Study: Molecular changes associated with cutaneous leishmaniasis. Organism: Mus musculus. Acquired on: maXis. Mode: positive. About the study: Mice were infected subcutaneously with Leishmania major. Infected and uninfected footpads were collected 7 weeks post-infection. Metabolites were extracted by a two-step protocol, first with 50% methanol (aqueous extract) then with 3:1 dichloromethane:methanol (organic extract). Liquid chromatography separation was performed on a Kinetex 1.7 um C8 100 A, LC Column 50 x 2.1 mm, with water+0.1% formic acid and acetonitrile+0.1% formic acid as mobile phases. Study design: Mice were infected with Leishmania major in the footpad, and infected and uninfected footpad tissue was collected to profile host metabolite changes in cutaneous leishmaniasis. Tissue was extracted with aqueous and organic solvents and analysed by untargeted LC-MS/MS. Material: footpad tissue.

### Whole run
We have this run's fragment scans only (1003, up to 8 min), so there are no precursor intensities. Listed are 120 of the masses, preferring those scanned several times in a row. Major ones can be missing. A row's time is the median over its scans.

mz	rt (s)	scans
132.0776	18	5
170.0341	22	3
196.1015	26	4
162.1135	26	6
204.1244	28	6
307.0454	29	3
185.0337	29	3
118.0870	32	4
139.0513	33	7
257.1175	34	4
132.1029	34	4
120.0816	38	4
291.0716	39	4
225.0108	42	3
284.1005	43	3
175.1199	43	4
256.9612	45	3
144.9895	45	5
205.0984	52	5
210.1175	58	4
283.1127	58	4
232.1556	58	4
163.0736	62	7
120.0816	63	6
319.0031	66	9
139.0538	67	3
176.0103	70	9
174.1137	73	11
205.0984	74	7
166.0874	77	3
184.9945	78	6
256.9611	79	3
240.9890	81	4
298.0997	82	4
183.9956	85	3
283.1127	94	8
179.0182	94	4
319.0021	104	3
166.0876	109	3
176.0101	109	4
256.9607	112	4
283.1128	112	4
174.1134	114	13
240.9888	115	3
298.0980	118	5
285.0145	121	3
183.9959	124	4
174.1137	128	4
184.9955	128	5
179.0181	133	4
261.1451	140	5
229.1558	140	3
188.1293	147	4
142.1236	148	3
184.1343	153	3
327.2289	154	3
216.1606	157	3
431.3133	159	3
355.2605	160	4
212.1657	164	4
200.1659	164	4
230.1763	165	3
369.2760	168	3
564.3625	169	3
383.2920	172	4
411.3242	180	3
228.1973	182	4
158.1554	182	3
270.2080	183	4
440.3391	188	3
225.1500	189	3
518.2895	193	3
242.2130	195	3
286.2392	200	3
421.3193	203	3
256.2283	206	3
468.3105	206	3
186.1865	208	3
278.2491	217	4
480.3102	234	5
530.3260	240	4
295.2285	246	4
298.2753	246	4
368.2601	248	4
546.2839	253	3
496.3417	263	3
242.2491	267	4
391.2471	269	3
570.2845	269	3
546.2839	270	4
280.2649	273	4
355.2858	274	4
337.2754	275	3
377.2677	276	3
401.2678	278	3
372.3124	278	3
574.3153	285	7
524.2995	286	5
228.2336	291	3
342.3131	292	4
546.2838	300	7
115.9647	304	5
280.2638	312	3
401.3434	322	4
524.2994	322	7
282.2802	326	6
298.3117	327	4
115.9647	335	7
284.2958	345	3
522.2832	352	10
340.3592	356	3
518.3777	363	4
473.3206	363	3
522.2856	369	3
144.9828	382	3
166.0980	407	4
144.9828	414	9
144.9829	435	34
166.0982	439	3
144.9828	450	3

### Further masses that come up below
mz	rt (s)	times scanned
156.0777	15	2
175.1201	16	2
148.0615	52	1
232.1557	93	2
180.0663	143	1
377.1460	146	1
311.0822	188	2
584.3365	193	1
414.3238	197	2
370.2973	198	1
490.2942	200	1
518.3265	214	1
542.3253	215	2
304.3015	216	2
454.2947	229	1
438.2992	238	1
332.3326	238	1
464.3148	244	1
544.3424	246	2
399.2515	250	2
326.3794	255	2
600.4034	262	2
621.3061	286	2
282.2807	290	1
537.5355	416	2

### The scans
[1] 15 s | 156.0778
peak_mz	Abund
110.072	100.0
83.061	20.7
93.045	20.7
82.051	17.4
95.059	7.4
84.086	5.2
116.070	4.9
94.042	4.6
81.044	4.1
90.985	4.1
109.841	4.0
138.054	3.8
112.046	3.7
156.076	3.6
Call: C6H9N3O2, seen as [M+H]+. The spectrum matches histidine, NC(Cc1cnc[nH]1)C(=O)O (MSI level 2). A positional isomer or stereoisomer could give the same spectrum. Compound class: Organic acids and derivatives / Carboxylic acids and derivatives.
Peaks: m/z 156.076 C6H10N3O2+ (precursor); m/z 110.072 C5H8N3+ histidine immonium; m/z 95.059 C5H7N2+ loss of CH3NO2; m/z 93.045 C5H5N2+ loss of CH5NO2; m/z 83.061 C4H7N2+ loss of C2H3NO2

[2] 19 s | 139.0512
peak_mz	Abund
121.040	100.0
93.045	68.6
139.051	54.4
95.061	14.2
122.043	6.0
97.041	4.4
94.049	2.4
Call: [M+H]+, C6H6N2O2, O=C(O)C=Cc1c[nH]cn1, Urocanic acid [level 2].
Peaks: m/z 139.051 C6H7N2O2+ (precursor); m/z 121.040 C6H5N2O+ loss of H2O; m/z 97.041 C4H5N2O+ loss of C2H2O; m/z 95.061 C5H7N2+ loss of CO2; m/z 93.045 C5H5N2+ loss of CH2O2

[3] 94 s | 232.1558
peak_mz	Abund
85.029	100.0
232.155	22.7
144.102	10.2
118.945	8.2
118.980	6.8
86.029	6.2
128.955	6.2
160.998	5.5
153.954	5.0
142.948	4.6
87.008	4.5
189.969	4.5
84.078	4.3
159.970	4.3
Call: [M+H]+ of CAR 4:0, C11H21NO4 (rule-based lipid annotation).
Peaks: m/z 232.155 C11H22NO4+ (precursor); m/z 144.102 C7H14NO2+ loss of C4H8O2; m/z 87.008 C3H3O3+; m/z 85.029 C4H5O2+

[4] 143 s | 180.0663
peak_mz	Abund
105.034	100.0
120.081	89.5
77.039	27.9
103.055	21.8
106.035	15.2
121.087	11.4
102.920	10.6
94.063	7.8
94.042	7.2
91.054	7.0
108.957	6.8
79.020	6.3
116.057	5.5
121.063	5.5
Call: [M+H]+ of C9H9NO3, probably Hippuric acid, O=C(O)CNC(=O)c1ccccc1. Likely class: Benzene and substituted derivatives.
Peaks: m/z 105.034 C7H5O+ benzoyl; m/z 103.055 C8H7+ loss of CH3NO3; m/z 91.054 C7H7+ loss of C2H3NO3; m/z 79.020 C5H3O+; m/z 77.039 C6H5+ phenyl
Possible structures for C9H9NO3 [M+H]+ (probability): Hippuric acid, O=C(O)CNC(=O)c1ccccc1 0.73; other 0.27

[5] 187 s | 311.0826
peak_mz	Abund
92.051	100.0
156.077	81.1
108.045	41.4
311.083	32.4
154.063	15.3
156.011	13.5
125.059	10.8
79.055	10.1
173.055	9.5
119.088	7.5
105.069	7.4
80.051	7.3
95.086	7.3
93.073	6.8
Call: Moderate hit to Sulfadimethoxine, c1(OC)cc(NS(=O)(=O)c2ccc(N)cc2)nc(OC)n1; C12H14N4O4S as [M+H]+. The formula is firmer than the structure.
Peaks: m/z 311.083 C12H15N4O4S+ (precursor); m/z 173.055 C6H9N2O4+; m/z 156.077 C6H10N3O2+; m/z 156.011 C6H6NO2S+; m/z 125.059 C7H9O2+; m/z 108.045 C6H6NO+; m/z 92.051 C6H6N+; m/z 80.051 C5H6N+

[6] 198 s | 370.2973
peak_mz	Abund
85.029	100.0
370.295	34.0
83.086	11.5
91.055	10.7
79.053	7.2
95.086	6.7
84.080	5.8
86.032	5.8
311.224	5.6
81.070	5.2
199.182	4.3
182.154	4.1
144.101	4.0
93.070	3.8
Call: Fragments are those of a acylcarnitine. Mass fits CAR 14:1, C21H39NO4, as [M+H]+. Double-bond position and branching are not determined.
Peaks: m/z 370.295 C21H40NO4+ (precursor); m/z 311.224 C18H31O4+ loss of C3H9N; m/z 182.154 C11H20NO+; m/z 144.101 C7H14NO2+; m/z 95.086 C7H11+; m/z 91.055 C7H7+; m/z 85.029 C4H5O2+; m/z 84.080 C5H10N+; m/z 83.086 C6H11+; m/z 81.070 C6H9+; m/z 79.053 C6H7+

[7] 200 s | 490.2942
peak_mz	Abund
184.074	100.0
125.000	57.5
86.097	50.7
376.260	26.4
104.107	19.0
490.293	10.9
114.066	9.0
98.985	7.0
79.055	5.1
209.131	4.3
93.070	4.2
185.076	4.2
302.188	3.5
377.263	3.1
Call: LPC 16:3, C24H44NO7P, [M+H]+; lysophosphatidylcholine by its class-specific fragments. Double-bond position and branching are not determined.
Peaks: m/z 490.293 C24H45NO7P+ (precursor); m/z 376.260 C19H39NO4P+; m/z 125.000 C2H6O4P+; m/z 104.107 C5H14NO+; m/z 98.985 H4O4P+; m/z 93.070 C7H9+; m/z 86.097 C5H12N+; m/z 79.055 C6H7+

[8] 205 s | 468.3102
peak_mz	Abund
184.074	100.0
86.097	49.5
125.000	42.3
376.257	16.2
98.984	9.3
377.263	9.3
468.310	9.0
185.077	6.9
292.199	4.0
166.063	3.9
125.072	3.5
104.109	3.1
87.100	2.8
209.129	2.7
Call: C22H46NO7P, [M+H]+: LPC 14:0 or an isomer (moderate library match). Branching and the place of the chain on the backbone are not determined. Class: lysophosphatidylcholine.
Peaks: m/z 468.310 C22H47NO7P+ (precursor); m/z 184.074 C5H15NO4P+; m/z 166.063 C5H13NO3P+; m/z 125.000 C2H6O4P+; m/z 98.984 H4O4P+; m/z 86.097 C5H12N+

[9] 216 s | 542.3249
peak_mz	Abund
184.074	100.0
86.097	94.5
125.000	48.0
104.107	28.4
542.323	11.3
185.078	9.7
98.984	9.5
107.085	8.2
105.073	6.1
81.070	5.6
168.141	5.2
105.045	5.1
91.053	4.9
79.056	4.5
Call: Level 3: LPC 20:5 | C28H48NO7P | [M+H]+.
Peaks: m/z 542.323 C28H49NO7P+ (precursor); m/z 168.141 C10H18NO+; m/z 125.000 C2H6O4P+; m/z 107.085 C8H11+; m/z 104.107 C5H14NO+; m/z 98.984 H4O4P+; m/z 91.053 C7H7+; m/z 86.097 C5H12N+; m/z 81.070 C6H9+

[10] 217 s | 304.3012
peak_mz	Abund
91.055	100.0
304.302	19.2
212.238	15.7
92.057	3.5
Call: [M]+ of C21H38N: Benzododecinium, CCCCCCCCCCCC[N+](C)(C)Cc1ccccc1, or an isomer much like it. Likely class: Benzene and substituted derivatives.
Peaks: m/z 304.302 C21H38N+ (precursor); m/z 212.238 C14H30N+ loss of C7H8; m/z 91.055 C7H7+

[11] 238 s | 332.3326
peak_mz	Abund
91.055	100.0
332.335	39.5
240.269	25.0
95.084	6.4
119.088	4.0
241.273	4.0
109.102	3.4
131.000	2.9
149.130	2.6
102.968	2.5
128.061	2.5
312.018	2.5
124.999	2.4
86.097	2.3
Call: [M]+ of C23H42N: Benzyl-dimethyl-tetradecylammonium, CCCCCCCCCCCCCC[N+](C)(C)Cc1ccccc1, or an isomer much like it. Likely class: Benzene and substituted derivatives.
Peaks: m/z 332.335 C23H42N+ (precursor); m/z 240.269 C16H34N+ loss of C7H8; m/z 95.084 C7H11+; m/z 91.055 C7H7+

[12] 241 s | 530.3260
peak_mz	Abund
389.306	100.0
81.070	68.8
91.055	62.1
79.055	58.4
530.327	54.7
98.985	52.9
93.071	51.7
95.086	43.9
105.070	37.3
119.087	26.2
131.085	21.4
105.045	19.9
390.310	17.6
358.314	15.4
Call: Fragments are those of a lysophosphatidylethanolamine. Mass fits LPE 22:4, C27H48NO7P, as [M+H]+.
Peaks: m/z 530.327 C27H49NO7P+ (precursor); m/z 389.306 C25H41O3+; m/z 358.314 C24H40NO+; m/z 131.085 C10H11+; m/z 119.087 C9H11+; m/z 105.070 C8H9+; m/z 98.985 H4O4P+; m/z 95.086 C7H11+; m/z 93.071 C7H9+; m/z 91.055 C7H7+; m/z 81.070 C6H9+; m/z 79.055 C6H7+

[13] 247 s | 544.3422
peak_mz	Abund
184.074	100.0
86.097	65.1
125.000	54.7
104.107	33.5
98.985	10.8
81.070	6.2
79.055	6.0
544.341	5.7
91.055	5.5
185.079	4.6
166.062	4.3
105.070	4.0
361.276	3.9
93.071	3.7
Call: LPC 20:4, C28H50NO7P, [M+H]+; lysophosphatidylcholine by its class-specific fragments. The chain is known only by its carbons and double bonds.
Peaks: m/z 544.341 C28H51NO7P+ (precursor); m/z 184.074 C5H15NO4P+; m/z 166.062 C5H13NO3P+; m/z 125.000 C2H6O4P+; m/z 105.070 C8H9+; m/z 104.107 C5H14NO+; m/z 98.985 H4O4P+; m/z 91.055 C7H7+; m/z 86.097 C5H12N+; m/z 81.070 C6H9+; m/z 79.055 C6H7+

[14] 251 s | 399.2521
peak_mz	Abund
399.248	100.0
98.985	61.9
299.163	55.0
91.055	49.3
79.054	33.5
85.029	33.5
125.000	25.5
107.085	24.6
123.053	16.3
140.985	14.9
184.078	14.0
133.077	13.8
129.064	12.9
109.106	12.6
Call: [M+H]+ of C18H39O7P; best candidate, uncertain: Tri(butoxyethyl)phosphate, CCCCOCCOP(=O)(OCCOCCCC)OCCOCCCC.
Peaks: m/z 399.248 C18H40O7P+ (precursor); m/z 299.163 C12H28O6P+; m/z 125.000 C2H6O4P+; m/z 107.085 C8H11+; m/z 98.985 H4O4P+; m/z 91.055 C7H7+; m/z 85.029 C4H5O2+; m/z 79.054 C6H7+
Possible structures for C18H39O7P [M+H]+ (probability): Tri(butoxyethyl)phosphate, CCCCOCCOP(=O)(OCCOCCCC)OCCOCCCC 0.65; other 0.35

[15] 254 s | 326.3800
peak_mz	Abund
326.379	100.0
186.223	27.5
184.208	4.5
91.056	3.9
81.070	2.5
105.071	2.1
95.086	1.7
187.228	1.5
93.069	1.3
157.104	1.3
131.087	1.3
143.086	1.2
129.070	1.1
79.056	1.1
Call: [M]+ of C22H48N; a weak lead is Didecyl-dimethylammonium, CCCCCCCCCC[N+](C)(C)CCCCCCCCCC or something close to it. Likely class: Organonitrogen compounds.
Peaks: m/z 326.379 C22H48N+ (precursor); m/z 186.223 C12H28N+; m/z 184.208 C12H26N+

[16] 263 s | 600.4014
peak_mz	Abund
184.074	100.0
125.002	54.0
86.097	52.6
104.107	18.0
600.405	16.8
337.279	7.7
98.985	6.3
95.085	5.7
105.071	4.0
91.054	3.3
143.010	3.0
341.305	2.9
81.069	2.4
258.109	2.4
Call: Lipid: LPC 24:4 (C32H58NO7P, [M+H]+).
Peaks: m/z 600.405 C32H59NO7P+ (precursor); m/z 184.074 C5H15NO4P+; m/z 125.002 C2H6O4P+; m/z 105.071 C8H9+; m/z 104.107 C5H14NO+; m/z 98.985 H4O4P+; m/z 95.085 C7H11+; m/z 86.097 C5H12N+

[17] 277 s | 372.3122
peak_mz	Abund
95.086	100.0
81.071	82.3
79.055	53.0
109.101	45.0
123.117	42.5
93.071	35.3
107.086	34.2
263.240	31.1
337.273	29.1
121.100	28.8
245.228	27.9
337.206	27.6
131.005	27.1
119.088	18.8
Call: [M+NH4]+ of C21H38O4. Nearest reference: MG 18:2; the fit is partial. The chain is known only by its carbons and double bonds. Class: monoacylglycerol.
Peaks: m/z 337.273 C21H37O3+ loss of H2O + NH3; m/z 263.240 C18H31O+; m/z 245.228 C18H29+; m/z 123.117 C9H15+; m/z 121.100 C9H13+; m/z 119.088 C9H11+; m/z 109.101 C8H13+; m/z 107.086 C8H11+; m/z 95.086 C7H11+; m/z 93.071 C7H9+; m/z 81.071 C6H9+; m/z 79.055 C6H7+

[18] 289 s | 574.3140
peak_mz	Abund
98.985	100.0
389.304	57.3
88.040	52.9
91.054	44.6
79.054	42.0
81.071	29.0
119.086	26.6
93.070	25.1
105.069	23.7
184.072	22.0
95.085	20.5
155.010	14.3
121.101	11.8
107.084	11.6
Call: A weak lead: LPS 22:4, C28H48NO9P, [M+H]+.
Peaks: m/z 389.304 C25H41O3+; m/z 184.072 C5H15NO4P+; m/z 155.010 C3H8O5P+; m/z 121.101 C9H13+; m/z 119.086 C9H11+; m/z 107.084 C8H11+; m/z 105.069 C8H9+; m/z 98.985 H4O4P+; m/z 95.085 C7H11+; m/z 93.070 C7H9+; m/z 91.054 C7H7+; m/z 88.040 C3H6NO2+; m/z 81.071 C6H9+; m/z 79.054 C6H7+

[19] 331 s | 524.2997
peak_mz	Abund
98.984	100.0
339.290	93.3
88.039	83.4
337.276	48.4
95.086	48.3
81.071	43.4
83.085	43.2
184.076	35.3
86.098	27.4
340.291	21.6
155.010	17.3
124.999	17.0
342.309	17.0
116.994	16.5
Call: Probably LPS 18:1, C24H46NO9P, as [M+H]+.
Peaks: m/z 339.290 C21H39O3+; m/z 337.276 C21H37O3+; m/z 184.076 C12H10NO+; m/z 155.010 C3H8O5P+; m/z 124.999 C2H6O4P+; m/z 98.984 H4O4P+; m/z 95.086 C7H11+; m/z 88.039 C3H6NO2+; m/z 86.098 C5H12N+; m/z 83.085 C6H11+; m/z 81.071 C6H9+

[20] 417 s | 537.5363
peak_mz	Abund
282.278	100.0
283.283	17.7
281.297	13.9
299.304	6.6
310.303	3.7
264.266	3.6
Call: [M+H]+ of C34H68N2O2; a weak lead is N-[2-(hexadecanoylamino)ethyl]hexadecanamide, CCCCCCCCCCCCCCCC(=O)NCCNC(=O)CCCCCCCCCCCCCCC or something close to it. Likely class: Fatty Acyls.
Peaks: m/z 299.304 C18H39N2O+; m/z 282.278 C18H36NO+; m/z 281.297 C18H37N2+

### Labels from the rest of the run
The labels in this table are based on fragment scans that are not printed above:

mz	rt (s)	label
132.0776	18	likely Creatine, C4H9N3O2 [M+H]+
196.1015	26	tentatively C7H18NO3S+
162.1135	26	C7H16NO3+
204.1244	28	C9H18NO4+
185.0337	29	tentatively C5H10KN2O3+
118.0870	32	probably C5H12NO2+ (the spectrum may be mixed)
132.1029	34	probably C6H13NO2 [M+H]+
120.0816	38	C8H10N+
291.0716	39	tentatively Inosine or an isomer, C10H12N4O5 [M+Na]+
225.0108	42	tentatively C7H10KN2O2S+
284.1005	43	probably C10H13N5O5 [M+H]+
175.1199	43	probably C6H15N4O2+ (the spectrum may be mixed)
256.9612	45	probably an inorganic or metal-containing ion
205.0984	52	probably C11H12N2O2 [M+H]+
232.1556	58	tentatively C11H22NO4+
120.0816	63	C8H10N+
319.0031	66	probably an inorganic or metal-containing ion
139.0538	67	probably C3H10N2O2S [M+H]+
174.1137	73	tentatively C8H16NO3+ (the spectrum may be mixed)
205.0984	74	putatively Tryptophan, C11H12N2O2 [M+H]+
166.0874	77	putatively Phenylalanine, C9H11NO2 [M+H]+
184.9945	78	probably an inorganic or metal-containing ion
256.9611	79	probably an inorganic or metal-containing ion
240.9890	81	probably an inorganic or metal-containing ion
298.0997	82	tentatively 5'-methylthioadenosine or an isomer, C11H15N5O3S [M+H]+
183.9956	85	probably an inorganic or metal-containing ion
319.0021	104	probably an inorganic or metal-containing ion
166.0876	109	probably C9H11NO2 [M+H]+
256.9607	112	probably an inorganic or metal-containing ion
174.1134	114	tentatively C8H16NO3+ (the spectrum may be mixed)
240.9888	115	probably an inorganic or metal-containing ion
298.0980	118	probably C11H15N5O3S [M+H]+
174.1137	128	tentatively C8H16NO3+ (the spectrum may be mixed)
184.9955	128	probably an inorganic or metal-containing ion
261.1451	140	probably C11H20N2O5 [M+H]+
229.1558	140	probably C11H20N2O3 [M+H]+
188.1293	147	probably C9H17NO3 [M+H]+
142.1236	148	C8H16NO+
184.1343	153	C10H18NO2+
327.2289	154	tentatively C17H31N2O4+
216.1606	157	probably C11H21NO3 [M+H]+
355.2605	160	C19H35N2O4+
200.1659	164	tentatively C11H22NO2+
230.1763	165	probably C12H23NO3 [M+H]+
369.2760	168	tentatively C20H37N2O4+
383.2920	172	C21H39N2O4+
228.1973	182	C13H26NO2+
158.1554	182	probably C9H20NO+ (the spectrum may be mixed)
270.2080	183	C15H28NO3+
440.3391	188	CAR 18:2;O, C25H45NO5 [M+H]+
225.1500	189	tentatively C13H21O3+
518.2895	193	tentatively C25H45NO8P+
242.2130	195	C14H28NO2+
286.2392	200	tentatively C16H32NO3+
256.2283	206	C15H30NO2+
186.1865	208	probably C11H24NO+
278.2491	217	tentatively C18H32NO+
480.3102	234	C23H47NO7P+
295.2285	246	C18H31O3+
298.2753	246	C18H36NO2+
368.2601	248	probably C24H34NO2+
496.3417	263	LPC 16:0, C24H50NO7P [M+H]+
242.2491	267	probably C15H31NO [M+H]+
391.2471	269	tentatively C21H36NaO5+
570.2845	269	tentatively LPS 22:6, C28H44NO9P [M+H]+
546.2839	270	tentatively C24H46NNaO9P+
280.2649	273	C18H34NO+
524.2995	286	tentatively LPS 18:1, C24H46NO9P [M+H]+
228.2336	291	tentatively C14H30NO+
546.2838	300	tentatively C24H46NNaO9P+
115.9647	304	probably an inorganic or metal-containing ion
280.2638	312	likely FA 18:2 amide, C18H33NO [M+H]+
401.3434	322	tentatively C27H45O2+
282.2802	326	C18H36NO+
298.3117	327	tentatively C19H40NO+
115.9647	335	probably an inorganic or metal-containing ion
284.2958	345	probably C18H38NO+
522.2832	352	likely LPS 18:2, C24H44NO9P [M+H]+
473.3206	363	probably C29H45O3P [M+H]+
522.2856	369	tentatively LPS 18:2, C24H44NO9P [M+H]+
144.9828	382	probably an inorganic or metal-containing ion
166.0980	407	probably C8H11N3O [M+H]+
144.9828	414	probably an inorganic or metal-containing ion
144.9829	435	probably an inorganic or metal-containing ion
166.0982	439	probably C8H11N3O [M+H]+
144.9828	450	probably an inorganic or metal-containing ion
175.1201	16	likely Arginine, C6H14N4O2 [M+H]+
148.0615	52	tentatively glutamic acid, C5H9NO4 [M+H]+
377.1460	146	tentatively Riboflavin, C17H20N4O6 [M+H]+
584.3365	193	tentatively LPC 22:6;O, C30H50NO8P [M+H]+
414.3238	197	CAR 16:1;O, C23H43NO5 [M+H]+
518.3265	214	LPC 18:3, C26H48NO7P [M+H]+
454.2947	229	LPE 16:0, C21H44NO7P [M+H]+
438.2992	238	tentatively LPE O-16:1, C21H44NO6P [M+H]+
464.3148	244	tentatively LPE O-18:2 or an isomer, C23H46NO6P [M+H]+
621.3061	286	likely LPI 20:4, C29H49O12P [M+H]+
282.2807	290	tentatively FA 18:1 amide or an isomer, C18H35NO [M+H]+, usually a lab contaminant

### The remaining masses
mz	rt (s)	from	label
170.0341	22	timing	probably [M+K]+ of the molecule that gives 132.0776 (likely Creatine)
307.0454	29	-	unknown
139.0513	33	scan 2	putatively Urocanic acid, C6H6N2O2 [M+H]+
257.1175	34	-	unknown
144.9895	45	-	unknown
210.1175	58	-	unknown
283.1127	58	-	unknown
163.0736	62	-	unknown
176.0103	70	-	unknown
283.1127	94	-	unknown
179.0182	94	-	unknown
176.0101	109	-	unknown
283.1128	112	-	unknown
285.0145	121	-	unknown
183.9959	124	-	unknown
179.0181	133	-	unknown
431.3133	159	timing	probably [2M+H]+ of the molecule that gives 216.1606 (C11H21NO3)
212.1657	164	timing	probably [M+H-H2O]+ of the molecule that gives 230.1763 (C12H23NO3)
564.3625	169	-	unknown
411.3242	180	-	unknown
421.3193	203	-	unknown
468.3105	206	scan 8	tentatively LPC 14:0 or an isomer, C22H46NO7P [M+H]+
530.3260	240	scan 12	LPE 22:4, C27H48NO7P [M+H]+
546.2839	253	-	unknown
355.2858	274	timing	probably [M+H]+ of the molecule that gives 372.3124 (tentatively MG 18:2 or an isomer)
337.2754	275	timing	probably [M+H-H2O]+ of the molecule that gives 372.3124 (tentatively MG 18:2 or an isomer)
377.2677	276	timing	probably [M+Na]+ of the molecule that gives 372.3124 (tentatively MG 18:2 or an isomer)
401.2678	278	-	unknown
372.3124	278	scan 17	tentatively MG 18:2 or an isomer, C21H38O4 [M+NH4]+
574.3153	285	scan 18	tentatively LPS 22:4, C28H48NO9P [M+H]+
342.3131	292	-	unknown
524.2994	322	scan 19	likely LPS 18:1, C24H46NO9P [M+H]+
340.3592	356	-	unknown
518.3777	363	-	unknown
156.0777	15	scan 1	putatively histidine, C6H9N3O2 [M+H]+
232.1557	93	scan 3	CAR 4:0, C11H21NO4 [M+H]+
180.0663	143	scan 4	likely Hippuric acid, C9H9NO3 [M+H]+
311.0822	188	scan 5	tentatively Sulfadimethoxine or an isomer, C12H14N4O4S [M+H]+, often an added standard
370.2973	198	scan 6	CAR 14:1, C21H39NO4 [M+H]+
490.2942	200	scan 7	LPC 16:3, C24H44NO7P [M+H]+
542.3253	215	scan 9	LPC 20:5, C28H48NO7P [M+H]+
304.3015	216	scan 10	Benzododecinium or an isomer, C21H38N [M]+, usually a lab contaminant
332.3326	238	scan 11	Benzyl-dimethyl-tetradecylammonium or an isomer, C23H42N [M]+, usually a lab contaminant
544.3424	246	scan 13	LPC 20:4, C28H50NO7P [M+H]+
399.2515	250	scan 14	tentatively Tri(butoxyethyl)phosphate, C18H39O7P [M+H]+, usually a lab contaminant
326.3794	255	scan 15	tentatively Didecyl-dimethylammonium or an isomer, C22H48N [M]+, usually a lab contaminant
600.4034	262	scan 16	LPC 24:4, C32H58NO7P [M+H]+
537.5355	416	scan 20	tentatively N-[2-(hexadecanoylamino)ethyl]hexadecanamide or an isomer, C34H68N2O2 [M+H]+, usually a lab contaminant

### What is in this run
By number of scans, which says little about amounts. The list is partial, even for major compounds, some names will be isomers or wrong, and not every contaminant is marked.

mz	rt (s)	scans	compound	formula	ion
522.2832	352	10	likely LPS 18:2	C24H44NO9P	[M+H]+
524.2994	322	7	likely LPS 18:1	C24H46NO9P	[M+H]+
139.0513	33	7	putatively Urocanic acid	C6H6N2O2	[M+H]+
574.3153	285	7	tentatively LPS 22:4	C28H48NO9P	[M+H]+
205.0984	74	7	putatively Tryptophan	C11H12N2O2	[M+H]+
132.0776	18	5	likely Creatine	C4H9N3O2	[M+H]+
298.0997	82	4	tentatively 5'-methylthioadenosine or an isomer	C11H15N5O3S	[M+H]+
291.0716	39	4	tentatively Inosine or an isomer	C10H12N4O5	[M+Na]+
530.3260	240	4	LPE 22:4	C27H48NO7P	[M+H]+
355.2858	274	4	tentatively MG 18:2 or an isomer	C21H38O4	probably [M+H]+
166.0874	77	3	putatively Phenylalanine	C9H11NO2	[M+H]+
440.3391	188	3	CAR 18:2;O	C25H45NO5	[M+H]+
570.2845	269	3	tentatively LPS 22:6	C28H44NO9P	[M+H]+
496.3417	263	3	LPC 16:0	C24H50NO7P	[M+H]+
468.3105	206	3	tentatively LPC 14:0 or an isomer	C22H46NO7P	[M+H]+
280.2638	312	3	likely FA 18:2 amide	C18H33NO	[M+H]+
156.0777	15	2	putatively histidine	C6H9N3O2	[M+H]+
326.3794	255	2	tentatively Didecyl-dimethylammonium or an isomer, usually a lab contaminant	C22H48N	[M]+
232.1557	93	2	CAR 4:0	C11H21NO4	[M+H]+
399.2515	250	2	tentatively Tri(butoxyethyl)phosphate, usually a lab contaminant	C18H39O7P	[M+H]+
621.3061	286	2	likely LPI 20:4	C29H49O12P	[M+H]+
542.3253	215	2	LPC 20:5	C28H48NO7P	[M+H]+
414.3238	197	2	CAR 16:1;O	C23H43NO5	[M+H]+
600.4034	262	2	LPC 24:4	C32H58NO7P	[M+H]+
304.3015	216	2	Benzododecinium or an isomer, usually a lab contaminant	C21H38N	[M]+
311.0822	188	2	tentatively Sulfadimethoxine or an isomer, often an added standard	C12H14N4O4S	[M+H]+
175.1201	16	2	likely Arginine	C6H14N4O2	[M+H]+
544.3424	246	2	LPC 20:4	C28H50NO7P	[M+H]+
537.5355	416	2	tentatively N-[2-(hexadecanoylamino)ethyl]hexadecanamide or an isomer, usually a lab contaminant	C34H68N2O2	[M+H]+
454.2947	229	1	LPE 16:0	C21H44NO7P	[M+H]+
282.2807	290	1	tentatively FA 18:1 amide or an isomer, usually a lab contaminant	C18H35NO	[M+H]+
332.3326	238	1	Benzyl-dimethyl-tetradecylammonium or an isomer, usually a lab contaminant	C23H42N	[M]+
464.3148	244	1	tentatively LPE O-18:2 or an isomer	C23H46NO6P	[M+H]+
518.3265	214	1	LPC 18:3	C26H48NO7P	[M+H]+
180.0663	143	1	likely Hippuric acid	C9H9NO3	[M+H]+
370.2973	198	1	CAR 14:1	C21H39NO4	[M+H]+
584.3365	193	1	tentatively LPC 22:6;O	C30H50NO8P	[M+H]+
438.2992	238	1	tentatively LPE O-16:1	C21H44NO6P	[M+H]+
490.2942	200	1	LPC 16:3	C24H44NO7P	[M+H]+
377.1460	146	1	tentatively Riboflavin	C17H20N4O6	[M+H]+
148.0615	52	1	tentatively glutamic acid	C5H9NO4	[M+H]+